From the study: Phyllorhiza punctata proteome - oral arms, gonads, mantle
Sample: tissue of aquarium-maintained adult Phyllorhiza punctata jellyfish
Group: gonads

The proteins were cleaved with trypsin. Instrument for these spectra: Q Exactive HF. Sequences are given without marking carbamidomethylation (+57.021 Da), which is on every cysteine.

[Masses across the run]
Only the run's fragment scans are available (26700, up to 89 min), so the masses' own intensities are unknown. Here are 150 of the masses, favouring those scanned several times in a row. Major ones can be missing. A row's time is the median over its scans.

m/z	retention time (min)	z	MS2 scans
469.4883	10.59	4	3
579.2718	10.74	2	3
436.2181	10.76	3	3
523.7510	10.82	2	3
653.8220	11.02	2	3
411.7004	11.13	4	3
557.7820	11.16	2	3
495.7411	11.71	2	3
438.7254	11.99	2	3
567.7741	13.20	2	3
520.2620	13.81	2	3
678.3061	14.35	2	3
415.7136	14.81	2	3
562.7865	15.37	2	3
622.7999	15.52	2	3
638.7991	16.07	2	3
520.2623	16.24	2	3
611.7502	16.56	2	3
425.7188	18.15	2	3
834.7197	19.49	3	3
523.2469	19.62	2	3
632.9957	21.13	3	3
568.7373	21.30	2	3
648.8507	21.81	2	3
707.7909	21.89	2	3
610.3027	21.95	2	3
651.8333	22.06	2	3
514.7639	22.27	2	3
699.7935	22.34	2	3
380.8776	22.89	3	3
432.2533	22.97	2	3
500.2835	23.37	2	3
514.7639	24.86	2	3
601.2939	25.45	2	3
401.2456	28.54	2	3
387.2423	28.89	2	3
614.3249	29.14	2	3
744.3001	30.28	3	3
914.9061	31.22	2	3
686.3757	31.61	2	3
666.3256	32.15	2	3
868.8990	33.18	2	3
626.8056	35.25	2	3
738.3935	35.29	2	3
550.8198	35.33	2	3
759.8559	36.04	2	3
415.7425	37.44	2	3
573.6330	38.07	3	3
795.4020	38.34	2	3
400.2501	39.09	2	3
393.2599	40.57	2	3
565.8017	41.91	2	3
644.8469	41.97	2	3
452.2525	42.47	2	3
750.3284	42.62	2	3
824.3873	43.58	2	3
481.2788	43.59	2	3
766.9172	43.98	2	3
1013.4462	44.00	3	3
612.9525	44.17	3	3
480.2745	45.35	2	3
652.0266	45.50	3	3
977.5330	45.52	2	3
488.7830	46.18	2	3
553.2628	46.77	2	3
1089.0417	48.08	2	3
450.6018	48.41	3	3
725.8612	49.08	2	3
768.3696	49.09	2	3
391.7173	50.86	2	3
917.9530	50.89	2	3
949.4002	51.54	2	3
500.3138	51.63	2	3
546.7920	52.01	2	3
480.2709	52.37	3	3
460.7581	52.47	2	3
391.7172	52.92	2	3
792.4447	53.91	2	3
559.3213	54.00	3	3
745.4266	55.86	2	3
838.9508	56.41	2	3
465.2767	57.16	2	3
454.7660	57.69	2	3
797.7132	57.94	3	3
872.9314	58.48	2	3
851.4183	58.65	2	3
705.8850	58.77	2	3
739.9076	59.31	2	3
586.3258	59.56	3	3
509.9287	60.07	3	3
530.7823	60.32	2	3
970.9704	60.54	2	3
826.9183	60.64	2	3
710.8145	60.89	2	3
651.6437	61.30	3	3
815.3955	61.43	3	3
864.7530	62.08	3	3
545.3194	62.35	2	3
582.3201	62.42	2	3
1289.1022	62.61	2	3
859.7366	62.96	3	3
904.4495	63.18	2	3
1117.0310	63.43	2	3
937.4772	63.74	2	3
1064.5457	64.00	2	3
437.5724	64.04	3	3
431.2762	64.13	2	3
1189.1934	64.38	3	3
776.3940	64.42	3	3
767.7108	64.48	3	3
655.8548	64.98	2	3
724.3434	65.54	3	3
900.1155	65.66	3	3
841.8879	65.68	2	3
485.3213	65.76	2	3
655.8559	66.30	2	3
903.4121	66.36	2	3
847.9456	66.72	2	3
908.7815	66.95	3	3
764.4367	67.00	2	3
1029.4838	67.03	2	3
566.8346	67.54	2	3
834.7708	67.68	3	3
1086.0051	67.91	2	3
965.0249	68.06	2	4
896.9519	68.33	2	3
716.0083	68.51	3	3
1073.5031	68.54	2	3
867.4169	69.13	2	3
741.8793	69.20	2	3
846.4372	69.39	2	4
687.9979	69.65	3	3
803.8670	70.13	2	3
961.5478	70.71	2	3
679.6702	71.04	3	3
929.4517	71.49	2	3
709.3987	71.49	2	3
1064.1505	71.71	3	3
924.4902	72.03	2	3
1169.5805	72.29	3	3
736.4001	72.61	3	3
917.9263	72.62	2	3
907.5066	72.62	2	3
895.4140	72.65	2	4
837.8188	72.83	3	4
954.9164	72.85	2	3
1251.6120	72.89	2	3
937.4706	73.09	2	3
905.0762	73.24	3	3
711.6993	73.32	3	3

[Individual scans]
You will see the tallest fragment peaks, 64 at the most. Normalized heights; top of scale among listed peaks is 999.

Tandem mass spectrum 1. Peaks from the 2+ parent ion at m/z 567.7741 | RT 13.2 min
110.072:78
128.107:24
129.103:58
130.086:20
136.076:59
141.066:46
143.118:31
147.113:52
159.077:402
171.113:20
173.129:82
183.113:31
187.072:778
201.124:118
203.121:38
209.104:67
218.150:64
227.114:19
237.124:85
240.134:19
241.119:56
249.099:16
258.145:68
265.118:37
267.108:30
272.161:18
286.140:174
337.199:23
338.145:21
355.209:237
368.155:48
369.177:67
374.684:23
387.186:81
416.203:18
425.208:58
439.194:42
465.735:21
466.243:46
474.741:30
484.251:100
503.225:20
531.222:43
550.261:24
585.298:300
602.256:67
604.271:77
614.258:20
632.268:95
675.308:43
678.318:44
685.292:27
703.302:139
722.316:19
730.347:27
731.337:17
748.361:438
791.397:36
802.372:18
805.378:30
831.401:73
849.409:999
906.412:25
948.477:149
Ions assigned: 849.409 y(7) | 187.072 b(2) | 748.361 y(6) | 159.077 a(2) | 585.298 y(5) | 355.209 y(3) | 286.140 b(3) | 948.477 y(8) | 201.124 y(2)-17 | 484.251 y(4) | 237.124 internal-TY-28 | 387.186 b(4) | 110.072 Imm-H | 831.401 y(7)-18 | 258.145 a(3) | 209.104 internal-HA | 369.177 b(4)-18 | 218.150 y(2) | 136.076 Imm-Y | 425.208 y(7)^2+ | 129.103 y(1)-18 | 147.113 y(1) | 368.155 internal-TEH | 466.243 y(4)-18 | 531.222 internal-YTEH | 439.194 internal-TEHA | 265.118 internal-TY | 143.118 internal-AV-28 | 267.108 internal-EH | 474.741 y(8)^2+ | 730.347 y(6)-18 | 374.684 y(6)^2+ | 337.199 y(3)-18 | 465.735 y(8)-18^2+ | 338.145 internal-EHA | 130.086 y(1)-17 | 171.113 internal-AV | 416.203 y(7)-18^2+ | 272.161 internal-AVT | 731.337 y(6)-17 | 249.099 internal-EH-18
Likeliest peptide: DAVTYTEHAK
Reliability: 99%
Not ruled out: none in contention

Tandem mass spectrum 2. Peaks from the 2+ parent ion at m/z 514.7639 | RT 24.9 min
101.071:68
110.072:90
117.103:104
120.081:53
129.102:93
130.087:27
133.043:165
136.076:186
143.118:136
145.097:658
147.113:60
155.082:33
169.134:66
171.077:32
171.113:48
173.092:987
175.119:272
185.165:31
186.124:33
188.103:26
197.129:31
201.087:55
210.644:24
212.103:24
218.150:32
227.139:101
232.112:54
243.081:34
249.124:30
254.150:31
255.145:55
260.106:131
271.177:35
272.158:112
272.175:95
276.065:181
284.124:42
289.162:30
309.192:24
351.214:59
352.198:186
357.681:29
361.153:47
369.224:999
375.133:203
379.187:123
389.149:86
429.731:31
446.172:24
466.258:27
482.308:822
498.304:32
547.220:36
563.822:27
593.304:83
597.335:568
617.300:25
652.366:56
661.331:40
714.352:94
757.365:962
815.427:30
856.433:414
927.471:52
Ions assigned: 369.224 y(3) | 173.092 b(2) | 482.308 y(4) | 145.097 a(2) | 597.335 y(5) | 856.433 y(7) | 175.119 y(1) | 375.133 internal-VCD | 352.198 y(3)-17 | 276.065 internal-CD | 133.043 Imm-C(cam) | 143.118 internal-AV-28 | 260.106 internal-VC | 379.187 y(6)^2+ | 272.158 b(3) | 272.175 y(2) | 389.149 internal-CDI | 351.214 y(3)-18 | 255.145 y(2)-17 | 232.112 internal-VC-28 | 927.471 y(8) | 171.113 internal-AV | 547.220 b(5) | 155.082 b(2)-18 | 254.150 b(3)-18 | 446.172 internal-AVCD
Likeliest peptide: TAVCDIPPR
Reliability: 99%
Not ruled out: none in contention

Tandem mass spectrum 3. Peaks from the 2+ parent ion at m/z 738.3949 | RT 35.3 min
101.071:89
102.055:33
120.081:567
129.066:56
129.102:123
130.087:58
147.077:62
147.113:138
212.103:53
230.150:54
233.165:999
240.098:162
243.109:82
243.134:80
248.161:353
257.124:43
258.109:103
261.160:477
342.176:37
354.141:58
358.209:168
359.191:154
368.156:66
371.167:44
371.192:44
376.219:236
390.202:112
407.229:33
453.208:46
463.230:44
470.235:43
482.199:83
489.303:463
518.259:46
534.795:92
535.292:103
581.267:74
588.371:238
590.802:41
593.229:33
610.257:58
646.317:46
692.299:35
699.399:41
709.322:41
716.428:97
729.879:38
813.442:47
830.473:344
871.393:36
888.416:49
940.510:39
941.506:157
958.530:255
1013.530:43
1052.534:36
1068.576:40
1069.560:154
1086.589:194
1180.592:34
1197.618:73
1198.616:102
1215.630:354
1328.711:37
Ions assigned: 233.165 a(2) | 120.081 Imm-F | 261.160 b(2) | 489.303 y(4) | 1215.630 y(10) | 248.161 y(2) | 830.473 y(7) | 958.530 y(8) | 588.371 y(5) | 376.219 y(3) | 1086.589 y(9) | 358.209 y(3)-18 | 240.098 internal-EQ-18 | 941.506 y(8)-17 | 1069.560 y(9)-17 | 359.191 y(3)-17 | 147.113 y(1) | 129.102 y(1)-18 | 390.202 b(3) | 535.292 y(9)-18^2+ iso1 | 258.109 internal-EQ | 1198.616 y(10)-17 | 716.428 y(6) | 534.795 y(9)-18^2+ | 101.071 Imm-Q | 243.109 internal-QN | 243.134 internal-LE | 1197.618 y(10)-18 | 130.087 y(1)-17 | 230.150 y(2)-18 | 888.416 b(7) | 813.442 y(7)-17 | 518.259 b(4) | 646.317 b(5) | 371.167 internal-QQN | 371.192 internal-LEQ | 470.235 internal-QNQV | 257.124 internal-QQ | 699.399 y(6)-17 | 1068.576 y(9)-18 | 729.879 prec-17^2+ | 1328.711 y(11) | 342.176 internal-NQV | 871.393 b(7)-17 | 102.055 Imm-E | 407.229 y(7)-17^2+
Likeliest peptide: FLEQQNQVLQTK
Reliability: 99%
Not ruled out: none in contention

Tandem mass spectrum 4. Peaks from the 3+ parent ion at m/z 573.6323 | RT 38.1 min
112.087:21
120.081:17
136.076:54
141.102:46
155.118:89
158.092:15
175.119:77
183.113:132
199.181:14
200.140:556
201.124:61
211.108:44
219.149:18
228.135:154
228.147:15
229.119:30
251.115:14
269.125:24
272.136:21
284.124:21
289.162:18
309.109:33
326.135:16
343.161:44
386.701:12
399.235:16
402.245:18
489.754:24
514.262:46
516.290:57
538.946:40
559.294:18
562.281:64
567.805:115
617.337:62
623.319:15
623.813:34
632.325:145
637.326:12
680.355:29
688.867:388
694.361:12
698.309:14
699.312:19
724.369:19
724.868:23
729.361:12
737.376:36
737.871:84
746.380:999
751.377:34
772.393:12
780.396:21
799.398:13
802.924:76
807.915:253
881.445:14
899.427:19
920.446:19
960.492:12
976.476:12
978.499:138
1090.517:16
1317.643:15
Ions assigned: 746.380 y(12)^2+ | 200.140 a(2) | 688.867 y(11)^2+ | 228.135 b(2) | 632.325 y(10)^2+ | 978.499 y(8) | 567.805 y(9)^2+ | 737.871 y(12)-17^2+ | 175.119 y(1) | 802.924 y(13)^2+ | 617.337 y(5) | 201.124 internal-LD-28 | 516.290 y(4) | 136.076 Imm-Y | 514.262 internal-DIER | 211.108 b(2)-17 | 343.161 b(3) | 737.376 y(12)-18^2+ | 623.813 y(10)-17^2+ | 229.119 internal-LD | 680.355 y(11)-17^2+ | 489.754 y(8)^2+ | 112.087 Imm-R-17 | 780.396 y(6) | 272.136 y(2)-17 | 724.369 b(6)-17 | 289.162 y(2) | 402.245 y(3) | 559.294 y(9)-17^2+ | 399.235 internal-IER | 326.135 b(3)-17 | 623.319 y(10)-18^2+ | 1317.643 b(11) | 158.092 y(1)-17 | 881.445 y(7) | 960.492 y(8)-18
Likeliest peptide: NLDIERPTYTNLNR
Reliability: 99%
Not ruled out: none in contention

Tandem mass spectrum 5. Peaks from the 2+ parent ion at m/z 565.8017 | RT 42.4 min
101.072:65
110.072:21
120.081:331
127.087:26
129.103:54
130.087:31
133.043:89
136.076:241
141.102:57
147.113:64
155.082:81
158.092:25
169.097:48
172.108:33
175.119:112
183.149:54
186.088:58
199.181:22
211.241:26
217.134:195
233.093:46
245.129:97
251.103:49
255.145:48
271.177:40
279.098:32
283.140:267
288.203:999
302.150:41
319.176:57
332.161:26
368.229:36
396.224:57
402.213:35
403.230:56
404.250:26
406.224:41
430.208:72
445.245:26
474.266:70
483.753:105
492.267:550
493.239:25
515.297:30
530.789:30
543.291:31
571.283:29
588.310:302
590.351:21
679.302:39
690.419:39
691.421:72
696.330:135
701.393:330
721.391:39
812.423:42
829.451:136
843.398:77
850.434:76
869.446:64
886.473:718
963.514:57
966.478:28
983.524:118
Ions assigned: 288.203 y(2) | 886.473 y(8) | 492.267 y(9)^2+ | 120.081 Imm-F | 701.393 y(6) | 588.310 y(5) | 283.140 internal-PGQ | 217.134 a(2) | 829.451 y(7) | 983.524 y(9) | 175.119 y(1) | 483.753 y(9)-17^2+ | 245.129 b(2) | 155.082 internal-PG | 843.398 b(8) | 430.208 b(4) | 474.266 y(4) | 101.072 Imm-Q | 869.446 y(8)-17 | 186.088 internal-GQ | 396.224 internal-PGQL | 403.230 y(3) | 812.423 y(7)-17 | 302.150 b(3) | 406.224 y(7)-18^2+ | 271.177 y(2)-17 | 402.213 a(4) | 543.291 b(5) | 515.297 a(5) | 571.283 y(5)-17 | 127.087 internal-PG-28 | 158.092 y(1)-17
Likeliest peptide: FPGQLNADLR
Reliability: 99%
Not ruled out: none in contention

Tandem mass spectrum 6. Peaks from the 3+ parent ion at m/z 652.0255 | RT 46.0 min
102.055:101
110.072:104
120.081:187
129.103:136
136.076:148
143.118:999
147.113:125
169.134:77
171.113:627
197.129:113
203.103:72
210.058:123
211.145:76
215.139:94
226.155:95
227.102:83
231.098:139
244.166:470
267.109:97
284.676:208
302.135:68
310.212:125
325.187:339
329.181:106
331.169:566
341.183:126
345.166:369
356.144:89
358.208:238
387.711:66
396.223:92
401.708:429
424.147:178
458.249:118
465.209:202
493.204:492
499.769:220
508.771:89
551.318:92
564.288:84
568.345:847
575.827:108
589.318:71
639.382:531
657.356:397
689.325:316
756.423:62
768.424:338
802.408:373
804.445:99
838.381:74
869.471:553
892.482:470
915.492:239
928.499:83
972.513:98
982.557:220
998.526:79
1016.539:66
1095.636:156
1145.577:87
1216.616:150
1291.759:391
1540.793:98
Ions assigned: 143.118 a(2) | 568.345 y(5) | 171.113 b(2) | 869.471 y(8) | 639.382 y(6) | 493.204 internal-PEEH | 244.166 y(2) | 892.482 y(16)^2+ | 1291.759 y(12) | 325.187 internal-PLN | 768.424 y(7) | 689.325 internal-PEEHPV | 358.208 y(3) | 982.557 y(9) | 284.676 y(5)^2+ | 1095.636 y(10) | 231.098 internal-TE | 129.103 y(1)-18 | 341.183 y(3)-17 | 147.113 y(1) | 310.212 internal-PVL | 197.129 internal-PV | 110.072 Imm-H | 102.055 Imm-E | 972.513 b(9) | 267.109 internal-EH | 226.155 y(2)-18 | 215.139 internal-LT | 551.318 y(5)-17 | 396.223 internal-APLN | 356.144 internal-PEE | 227.102 internal-PE | 169.134 internal-PV-28 | 211.145 internal-PL | 203.103 internal-TE-28 | 302.135 internal-TEA
Likeliest peptide: VAPEEHPVLLTEAPLNPK
Reliability: 95%
Not ruled out: none in contention

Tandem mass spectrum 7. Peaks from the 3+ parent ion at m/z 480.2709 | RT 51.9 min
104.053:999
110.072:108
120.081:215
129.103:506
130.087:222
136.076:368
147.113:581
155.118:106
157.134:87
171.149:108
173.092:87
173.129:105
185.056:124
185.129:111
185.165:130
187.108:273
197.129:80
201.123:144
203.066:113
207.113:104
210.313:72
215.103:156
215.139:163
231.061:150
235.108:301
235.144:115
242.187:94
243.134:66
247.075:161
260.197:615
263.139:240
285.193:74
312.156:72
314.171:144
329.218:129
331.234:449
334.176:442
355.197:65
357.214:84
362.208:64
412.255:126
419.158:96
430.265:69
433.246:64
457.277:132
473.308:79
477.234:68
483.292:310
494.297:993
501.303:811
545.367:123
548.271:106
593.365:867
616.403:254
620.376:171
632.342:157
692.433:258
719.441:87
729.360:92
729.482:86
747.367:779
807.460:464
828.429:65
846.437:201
Ions assigned: 104.053 Imm-M | 494.297 y(4) | 593.365 y(5) | 501.303 b(5) | 747.367 b(7) | 260.197 y(2) | 147.113 y(1) | 129.103 y(1)-18 | 807.460 y(7) | 331.234 y(3) | 334.176 internal-VYA | 136.076 Imm-Y | 483.292 b(5)-18 | 235.108 internal-YA | 187.108 internal-DV-28 | 692.433 y(6) | 263.139 internal-VY | 130.087 y(1)-17 | 846.437 b(8) | 247.075 internal-MD | 632.342 b(6) | 215.103 internal-DV | 314.171 internal-DVV | 201.123 internal-TV | 329.218 b(3) | 412.255 b(4)-18 | 235.144 internal-VY-28 | 185.129 internal-AL | 173.129 internal-TV-28 | 207.113 internal-YA-28 | 419.158 internal-TAMD | 242.187 y(2)-18 | 729.360 b(7)-18 | 173.092 internal-TA | 157.134 internal-AL-28 | 473.308 a(5) | 430.265 b(4) | 477.234 internal-DVVY | 828.429 b(8)-18 | 362.208 internal-VVY | 433.246 internal-VVYA
Likeliest peptide: KTVTAMDVVYALK
Reliability: 99%
Not ruled out: none in contention

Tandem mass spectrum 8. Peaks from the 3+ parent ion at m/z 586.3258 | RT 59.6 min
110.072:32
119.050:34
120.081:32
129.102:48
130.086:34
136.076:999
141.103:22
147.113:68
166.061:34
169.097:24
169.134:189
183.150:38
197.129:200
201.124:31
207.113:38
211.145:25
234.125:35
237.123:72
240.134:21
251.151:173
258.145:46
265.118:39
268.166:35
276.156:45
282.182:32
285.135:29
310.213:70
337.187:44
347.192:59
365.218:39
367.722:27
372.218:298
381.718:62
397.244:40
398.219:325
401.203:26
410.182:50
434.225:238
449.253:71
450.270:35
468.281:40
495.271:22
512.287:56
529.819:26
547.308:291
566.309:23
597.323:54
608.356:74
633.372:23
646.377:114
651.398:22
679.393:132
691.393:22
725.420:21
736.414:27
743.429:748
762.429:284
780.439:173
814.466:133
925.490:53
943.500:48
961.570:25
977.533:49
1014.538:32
Ions assigned: 136.076 Imm-Y | 743.429 y(7) | 398.219 b(3) | 372.218 y(7)^2+ | 547.308 y(5) | 762.429 b(7)-18 | 434.225 y(4) | 197.129 internal-PV | 169.134 internal-PV-28 | 780.439 b(7) | 251.151 b(2) | 814.466 y(8) | 679.393 b(6) | 646.377 y(6) | 608.356 b(5) | 237.123 internal-TY-28 | 310.213 internal-PVI | 147.113 y(1) | 381.718 b(7)-18^2+ | 347.192 y(3) | 597.323 internal-PVISAE | 925.490 b(8)-18 | 977.533 y(9) | 943.500 b(8) | 129.102 y(1)-18 | 258.145 y(2)-18 | 276.156 y(2) | 397.244 internal-PVIS | 468.281 internal-PVISA | 265.118 internal-TY | 183.150 internal-PL-28 | 268.166 internal-APV | 130.086 y(1)-17 | 120.081 Imm-F | 282.182 internal-PLA | 110.072 Imm-H | 1014.538 b(9) | 201.124 internal-IS | 285.135 internal-HF | 401.203 internal-ISAE | 211.145 internal-PL | 169.097 internal-AP | 566.309 y(11)-18^2+ | 141.103 internal-AP-28 | 495.271 b(4) | 651.398 a(6) | 725.420 y(7)-18
Likeliest peptide: IHFPLATYAPVISAEK
Reliability: 99%
Not ruled out: none in contention

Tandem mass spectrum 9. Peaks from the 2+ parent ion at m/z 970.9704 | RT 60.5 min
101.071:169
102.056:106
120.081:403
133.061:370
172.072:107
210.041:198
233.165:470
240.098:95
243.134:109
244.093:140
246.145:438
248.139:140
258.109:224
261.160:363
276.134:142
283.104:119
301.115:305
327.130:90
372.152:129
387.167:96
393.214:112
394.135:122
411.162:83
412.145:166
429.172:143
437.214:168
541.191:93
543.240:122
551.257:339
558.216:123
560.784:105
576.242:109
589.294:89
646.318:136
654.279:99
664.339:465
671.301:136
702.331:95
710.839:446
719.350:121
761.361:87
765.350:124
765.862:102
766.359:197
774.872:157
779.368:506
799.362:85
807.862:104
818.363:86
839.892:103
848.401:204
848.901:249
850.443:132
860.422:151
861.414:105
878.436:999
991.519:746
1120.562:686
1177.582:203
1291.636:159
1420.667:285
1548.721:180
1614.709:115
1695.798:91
Ions assigned: 878.436 b(8) | 991.519 b(9) | 1120.562 b(10) | 779.368 b(7) | 233.165 internal-FI-28 | 664.339 b(6) | 710.839 b(13)^2+ | 246.145 y(2) | 120.081 Imm-F | 133.061 y(1) | 261.160 internal-FI | 551.257 b(5) | 301.115 internal-EGN | 1420.667 b(13) | 848.901 b(15)^2+ iso1 | 258.109 internal-EQ | 848.401 b(15)^2+ | 1177.582 b(11) | 766.359 b(14)-17^2+ | 1548.721 b(14) | 101.071 Imm-Q | 437.214 b(4) | 1291.636 b(12) | 774.872 b(14)^2+ | 860.422 b(8)-18 | 429.172 internal-GNEQ | 276.134 internal-QF | 244.093 internal-NE | 248.139 internal-QF-28 | 646.318 b(12)^2+ | 850.443 a(8) | 372.152 internal-NEQ | 283.104 internal-EGN-18 | 393.214 y(3) | 243.134 internal-LE | 172.072 internal-GN | 102.056 Imm-E | 560.784 b(10)^2+ | 861.414 b(8)-17 | 839.892 b(15)-17^2+ | 765.862 b(14)-18^2+ | 702.331 b(13)-17^2+ | 240.098 internal-EQ-18 | 1695.798 b(15) | 589.294 b(11)^2+ | 761.361 b(7)-18
Likeliest peptide: LGEHNIDVLEGNEQFIN
Reliability: 99%
Not ruled out: none in contention

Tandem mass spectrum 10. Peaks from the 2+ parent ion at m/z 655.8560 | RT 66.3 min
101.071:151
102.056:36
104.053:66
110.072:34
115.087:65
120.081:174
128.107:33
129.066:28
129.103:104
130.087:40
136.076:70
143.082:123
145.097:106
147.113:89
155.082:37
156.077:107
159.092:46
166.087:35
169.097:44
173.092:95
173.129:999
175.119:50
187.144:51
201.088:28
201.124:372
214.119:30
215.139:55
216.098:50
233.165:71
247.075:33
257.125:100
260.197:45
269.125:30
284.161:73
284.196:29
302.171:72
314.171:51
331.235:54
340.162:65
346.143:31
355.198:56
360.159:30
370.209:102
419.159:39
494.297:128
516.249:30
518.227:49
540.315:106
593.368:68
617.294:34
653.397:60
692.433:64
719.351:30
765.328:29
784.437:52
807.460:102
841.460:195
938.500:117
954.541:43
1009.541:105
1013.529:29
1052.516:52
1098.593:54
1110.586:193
Against scan 7, this peptide measures about 128.09 Da lighter. The peaks in common include scan 7's y(1), y(2), y(3), y(4), y(5), y(6) and y(7). Moved by the same mass: scan 7's b(3) to 201.124 (b(2) here), b(4) to 302.171 (b(3) here).
Ions assigned: 173.129 a(2) | 201.124 b(2) | 1110.586 y(10) | 494.297 y(4) | 938.500 y(8) | 145.097 internal-TA-28 | 1009.541 y(9) | 129.103 y(1)-18 | 807.460 y(7) | 173.092 internal-TA | 147.113 y(1) | 284.161 b(3)-18 | 302.171 b(3) | 136.076 Imm-Y | 593.368 y(5) | 104.053 Imm-M | 692.433 y(6) | 355.198 b(4)-18 | 331.235 y(3) | 314.171 internal-DVV | 260.197 y(2) | 130.087 y(1)-17 | 419.159 internal-TAMD | 155.082 internal-TA-18 | 247.075 internal-MD | 346.143 internal-MDV
Likeliest peptide: TVTAMDVVYALK
Reliability: 99%
Not ruled out: none in contention

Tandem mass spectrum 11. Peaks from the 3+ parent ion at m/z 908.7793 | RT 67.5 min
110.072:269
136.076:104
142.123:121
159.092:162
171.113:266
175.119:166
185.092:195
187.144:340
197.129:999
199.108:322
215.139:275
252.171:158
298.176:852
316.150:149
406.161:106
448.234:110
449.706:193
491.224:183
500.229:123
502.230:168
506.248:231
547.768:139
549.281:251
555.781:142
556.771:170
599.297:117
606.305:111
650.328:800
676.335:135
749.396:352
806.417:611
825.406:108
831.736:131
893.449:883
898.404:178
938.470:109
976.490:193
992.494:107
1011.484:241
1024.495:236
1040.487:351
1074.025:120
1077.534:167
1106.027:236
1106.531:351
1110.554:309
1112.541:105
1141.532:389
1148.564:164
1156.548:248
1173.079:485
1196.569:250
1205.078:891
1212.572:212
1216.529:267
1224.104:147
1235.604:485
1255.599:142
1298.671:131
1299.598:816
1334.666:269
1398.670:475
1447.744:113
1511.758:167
Ions assigned: 197.129 b(2)-18 | 1205.078 y(22)^2+ | 893.449 y(8) | 298.176 b(3)-18 | 1299.598 y(12) | 650.328 y(5) | 806.417 y(7) | 1235.604 y(12)-64 | 1173.079 y(22)-64^2+ | 1398.670 y(13) | 1141.532 y(10) | 749.396 y(6) | 1106.531 y(20)^2+ iso1 | 1040.487 y(9) | 187.144 a(2) | 199.108 internal-TP | 215.139 b(2) | 110.072 Imm-H | 1334.666 y(13)-64 | 171.113 internal-TP-28 | 549.281 y(4) | 1196.569 b(11)-17 | 1156.548 y(21)^2+ | 1106.027 y(20)^2+ | 1024.495 y(19)^2+ | 1212.572 y(11) | 976.490 y(9)-64 | 1511.758 y(14) | 1077.534 y(10)-64 | 175.119 y(1) | 1148.564 y(11)-64 | 1255.599 y(23)^2+ | 1074.025 y(20)-64^2+ | 448.234 y(3) | 938.470 y(17)^2+ | 992.494 y(19)-64^2+ | 136.076 Imm-Y
Likeliest peptide: LTTPTYGDLNHLVSATM[+15.9949]SGVTTCLR
Reliability: 99%
Not ruled out: none in contention

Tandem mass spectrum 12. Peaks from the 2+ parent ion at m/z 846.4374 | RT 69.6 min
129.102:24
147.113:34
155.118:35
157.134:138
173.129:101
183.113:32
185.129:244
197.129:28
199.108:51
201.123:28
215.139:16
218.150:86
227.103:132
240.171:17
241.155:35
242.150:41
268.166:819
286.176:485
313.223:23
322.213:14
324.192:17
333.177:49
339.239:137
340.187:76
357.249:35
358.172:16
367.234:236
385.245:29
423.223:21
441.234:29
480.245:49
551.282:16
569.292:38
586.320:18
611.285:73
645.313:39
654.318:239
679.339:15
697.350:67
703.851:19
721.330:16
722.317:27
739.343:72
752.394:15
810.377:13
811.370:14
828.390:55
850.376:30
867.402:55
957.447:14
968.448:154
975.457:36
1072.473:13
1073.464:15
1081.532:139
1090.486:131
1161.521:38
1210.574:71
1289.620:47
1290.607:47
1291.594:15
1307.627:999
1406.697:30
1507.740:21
Ions assigned: 1307.627 y(11) | 268.166 b(3)-18 | 286.176 b(3) | 185.129 b(2) | 654.318 y(11)^2+ | 367.234 b(4)-18 | 968.448 y(8) | 1081.532 y(9) | 157.134 a(2) | 227.103 internal-PE | 218.150 y(2) | 340.187 internal-PEL | 611.285 y(5) | 739.343 y(6) | 1210.574 y(10) | 697.350 internal-PELTQQ | 867.402 y(7) | 199.108 internal-PE-28 | 480.245 y(4) | 333.177 y(3) | 1289.620 y(11)-18 | 1290.607 y(11)-17 | 645.313 y(11)-18^2+ | 569.292 internal-PELTQ | 357.249 a(4) | 147.113 y(1) | 1406.697 y(12) | 850.376 y(7)-17 | 385.245 b(4) | 441.234 internal-PELT | 197.129 internal-VP | 201.123 y(2)-17 | 722.317 y(6)-17 | 129.102 y(1)-18 | 1507.740 y(13) | 703.851 y(12)^2+ | 721.330 y(6)-18 | 358.172 internal-TQQ | 215.139 internal-LT
Likeliest peptide: ALTVPELTQQMFDAK
Reliability: 99%
Not ruled out: none in contention

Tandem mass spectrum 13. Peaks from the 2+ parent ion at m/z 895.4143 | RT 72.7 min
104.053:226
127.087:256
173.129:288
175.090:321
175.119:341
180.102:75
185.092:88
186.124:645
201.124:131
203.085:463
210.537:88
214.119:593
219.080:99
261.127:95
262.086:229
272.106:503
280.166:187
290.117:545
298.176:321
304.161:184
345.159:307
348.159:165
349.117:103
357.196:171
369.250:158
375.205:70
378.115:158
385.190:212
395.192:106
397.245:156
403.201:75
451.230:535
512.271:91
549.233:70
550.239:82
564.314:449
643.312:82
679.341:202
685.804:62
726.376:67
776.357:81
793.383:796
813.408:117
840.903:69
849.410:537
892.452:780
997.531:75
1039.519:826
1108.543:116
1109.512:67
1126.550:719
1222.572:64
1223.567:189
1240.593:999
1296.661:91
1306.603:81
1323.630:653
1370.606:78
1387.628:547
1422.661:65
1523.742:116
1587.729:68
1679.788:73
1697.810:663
Ions assigned: 1240.593 y(10) | 1039.519 y(8) | 793.383 y(6) | 892.452 y(7) | 1126.550 y(9) | 1323.630 y(11)-64 | 186.124 internal-VN-28 | 214.119 internal-VN | 1387.628 y(11) | 290.117 b(3) | 451.230 y(3) | 272.106 b(3)-18 | 203.085 b(2) | 564.314 y(4) | 175.119 y(1) | 175.090 a(2) | 173.129 internal-SI-28 | 262.086 internal-M[+15.9949]N | 104.053 Imm-M | 385.190 b(4)-18 | 679.341 y(5) | 1223.567 y(10)-17 | 304.161 y(2) | 348.159 internal-SIM[+15.9949] | 201.124 internal-SI | 1108.543 y(9)-18 | 1523.742 y(13)-64 | 349.117 internal-M[+15.9949]NS | 219.080 internal-MS | 261.127 internal-IM[+15.9949] | 550.239 b(5) | 776.357 y(6)-17 | 1370.606 y(11)-17 | 403.201 b(4) | 375.205 a(4) | 685.804 y(11)-17^2+
Likeliest peptide: AMSIM[+15.9949]NSFVNDIFER
Reliability: 99%
Not ruled out: none in contention

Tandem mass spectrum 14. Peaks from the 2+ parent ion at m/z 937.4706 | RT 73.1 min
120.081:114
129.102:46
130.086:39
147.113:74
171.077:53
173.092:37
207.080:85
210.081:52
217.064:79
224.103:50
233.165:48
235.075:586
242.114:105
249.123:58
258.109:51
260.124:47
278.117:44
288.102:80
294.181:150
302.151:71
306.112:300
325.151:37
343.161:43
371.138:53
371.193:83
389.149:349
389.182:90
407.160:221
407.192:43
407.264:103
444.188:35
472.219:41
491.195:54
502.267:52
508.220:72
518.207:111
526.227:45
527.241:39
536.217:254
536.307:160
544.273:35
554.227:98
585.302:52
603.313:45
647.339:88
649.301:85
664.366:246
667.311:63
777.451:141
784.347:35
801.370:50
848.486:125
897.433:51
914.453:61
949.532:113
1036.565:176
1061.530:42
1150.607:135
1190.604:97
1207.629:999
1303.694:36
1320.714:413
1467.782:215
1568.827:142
Ions assigned: 1207.629 y(11) | 235.075 b(2) | 1320.714 y(12) | 389.149 b(4)-18 | 306.112 b(3) | 536.217 b(5)-18 | 664.366 y(5) | 407.160 b(4) | 1467.782 y(13) | 1036.565 y(9) | 536.307 y(4) | 294.181 y(2) | 1568.827 y(14) | 777.451 y(6) | 1150.607 y(10) | 848.486 y(7) | 120.081 Imm-F | 949.532 y(8) | 242.114 b(3)-64 | 407.264 y(3) | 554.227 b(5) | 1190.604 y(11)-17 | 647.339 y(5)-17 | 207.080 a(2) | 649.301 b(6)-18 | 371.193 internal-IQE | 288.102 b(3)-18 | 217.064 b(2)-18 | 147.113 y(1) | 667.311 b(6) | 249.123 internal-TF | 171.077 b(2)-64 | 258.109 internal-QE | 260.124 internal-SAT | 129.102 y(1)-18 | 603.313 b(6)-64 | 278.117 a(3) | 407.192 internal-SATF | 343.161 b(4)-64 | 130.086 y(1)-17 | 173.092 internal-AT | 1303.694 y(12)-17
Likeliest peptide: M[+15.9949]SATFIGNSTAIQELFK
Reliability: 50%
Not ruled out: M[+15.9949]SATFIGNSTAIQEIFK (50%)
Mass alone cannot separate the I and L versions.

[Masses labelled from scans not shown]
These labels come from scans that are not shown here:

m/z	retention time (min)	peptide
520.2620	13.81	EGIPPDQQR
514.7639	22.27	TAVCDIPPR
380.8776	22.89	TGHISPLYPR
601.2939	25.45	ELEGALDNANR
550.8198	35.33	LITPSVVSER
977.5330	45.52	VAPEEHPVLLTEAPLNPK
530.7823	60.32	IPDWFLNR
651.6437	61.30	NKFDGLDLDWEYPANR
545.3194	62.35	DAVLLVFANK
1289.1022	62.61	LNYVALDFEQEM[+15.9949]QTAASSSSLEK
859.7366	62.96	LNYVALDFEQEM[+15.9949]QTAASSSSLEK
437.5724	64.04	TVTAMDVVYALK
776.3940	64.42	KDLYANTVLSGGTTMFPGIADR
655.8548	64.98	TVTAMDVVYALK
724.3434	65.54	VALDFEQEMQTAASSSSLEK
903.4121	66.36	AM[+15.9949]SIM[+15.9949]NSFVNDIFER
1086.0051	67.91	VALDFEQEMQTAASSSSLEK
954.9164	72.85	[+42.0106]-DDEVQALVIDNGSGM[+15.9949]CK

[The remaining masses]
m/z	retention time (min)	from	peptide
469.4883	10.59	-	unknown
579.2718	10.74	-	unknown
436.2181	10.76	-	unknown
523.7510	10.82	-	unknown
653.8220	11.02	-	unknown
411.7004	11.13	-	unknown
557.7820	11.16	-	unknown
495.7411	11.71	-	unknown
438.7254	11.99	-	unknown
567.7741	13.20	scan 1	DAVTYTEHAK
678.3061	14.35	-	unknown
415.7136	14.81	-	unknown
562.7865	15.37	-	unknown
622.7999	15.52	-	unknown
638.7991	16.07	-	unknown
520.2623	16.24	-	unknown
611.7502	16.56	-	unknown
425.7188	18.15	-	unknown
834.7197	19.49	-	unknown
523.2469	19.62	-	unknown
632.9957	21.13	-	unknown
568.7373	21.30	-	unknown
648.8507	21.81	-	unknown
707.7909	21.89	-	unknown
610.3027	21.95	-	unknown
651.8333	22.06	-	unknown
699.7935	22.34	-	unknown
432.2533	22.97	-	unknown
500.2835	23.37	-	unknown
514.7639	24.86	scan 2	TAVCDIPPR
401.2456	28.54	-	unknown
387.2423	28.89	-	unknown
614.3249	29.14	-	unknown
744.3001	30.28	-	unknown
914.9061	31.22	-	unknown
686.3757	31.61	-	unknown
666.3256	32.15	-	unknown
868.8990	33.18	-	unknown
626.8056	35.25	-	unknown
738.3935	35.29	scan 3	FLEQQNQVLQTK
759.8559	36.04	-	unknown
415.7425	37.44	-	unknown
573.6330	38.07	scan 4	NLDIERPTYTNLNR
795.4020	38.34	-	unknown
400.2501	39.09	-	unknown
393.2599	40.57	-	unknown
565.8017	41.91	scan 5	FPGQLNADLR
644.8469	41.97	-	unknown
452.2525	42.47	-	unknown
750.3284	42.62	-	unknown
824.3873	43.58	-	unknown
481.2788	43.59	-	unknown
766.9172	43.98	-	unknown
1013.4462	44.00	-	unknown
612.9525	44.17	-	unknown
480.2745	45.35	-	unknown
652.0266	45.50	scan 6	VAPEEHPVLLTEAPLNPK
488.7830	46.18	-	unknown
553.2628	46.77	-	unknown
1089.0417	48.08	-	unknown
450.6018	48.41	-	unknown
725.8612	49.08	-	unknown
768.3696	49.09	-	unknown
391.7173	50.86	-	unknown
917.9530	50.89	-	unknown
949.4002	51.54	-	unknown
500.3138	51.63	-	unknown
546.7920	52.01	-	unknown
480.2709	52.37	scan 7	KTVTAMDVVYALK
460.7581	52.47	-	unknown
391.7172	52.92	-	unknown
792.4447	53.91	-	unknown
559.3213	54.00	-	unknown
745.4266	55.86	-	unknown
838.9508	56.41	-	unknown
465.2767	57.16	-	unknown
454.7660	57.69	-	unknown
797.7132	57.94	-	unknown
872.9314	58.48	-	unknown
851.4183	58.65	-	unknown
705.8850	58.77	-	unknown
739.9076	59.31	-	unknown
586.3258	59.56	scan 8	IHFPLATYAPVISAEK
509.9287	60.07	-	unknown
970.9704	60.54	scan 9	LGEHNIDVLEGNEQFIN
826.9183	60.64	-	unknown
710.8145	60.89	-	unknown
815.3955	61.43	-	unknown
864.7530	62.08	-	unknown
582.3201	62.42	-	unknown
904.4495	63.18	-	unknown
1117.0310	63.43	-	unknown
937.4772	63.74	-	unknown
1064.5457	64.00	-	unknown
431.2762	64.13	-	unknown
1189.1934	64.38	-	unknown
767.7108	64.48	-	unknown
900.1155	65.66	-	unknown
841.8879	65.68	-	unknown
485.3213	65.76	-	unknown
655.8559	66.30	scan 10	TVTAMDVVYALK
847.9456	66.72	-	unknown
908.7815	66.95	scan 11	LTTPTYGDLNHLVSATM[+15.9949]SGVTTCLR
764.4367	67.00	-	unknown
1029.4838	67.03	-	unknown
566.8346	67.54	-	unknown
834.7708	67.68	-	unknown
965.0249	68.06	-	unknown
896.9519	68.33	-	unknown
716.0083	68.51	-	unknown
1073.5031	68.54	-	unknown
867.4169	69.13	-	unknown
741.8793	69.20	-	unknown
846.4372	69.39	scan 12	ALTVPELTQQMFDAK
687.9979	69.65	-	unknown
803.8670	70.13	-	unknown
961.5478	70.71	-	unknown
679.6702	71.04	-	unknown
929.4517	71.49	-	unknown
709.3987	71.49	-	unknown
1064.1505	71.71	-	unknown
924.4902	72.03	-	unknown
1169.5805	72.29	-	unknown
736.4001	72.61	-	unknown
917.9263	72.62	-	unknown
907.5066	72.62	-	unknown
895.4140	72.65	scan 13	AMSIM[+15.9949]NSFVNDIFER
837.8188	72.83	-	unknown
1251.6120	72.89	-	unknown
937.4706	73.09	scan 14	M[+15.9949]SATFIGNSTAIQELFK (I or L uncertain)
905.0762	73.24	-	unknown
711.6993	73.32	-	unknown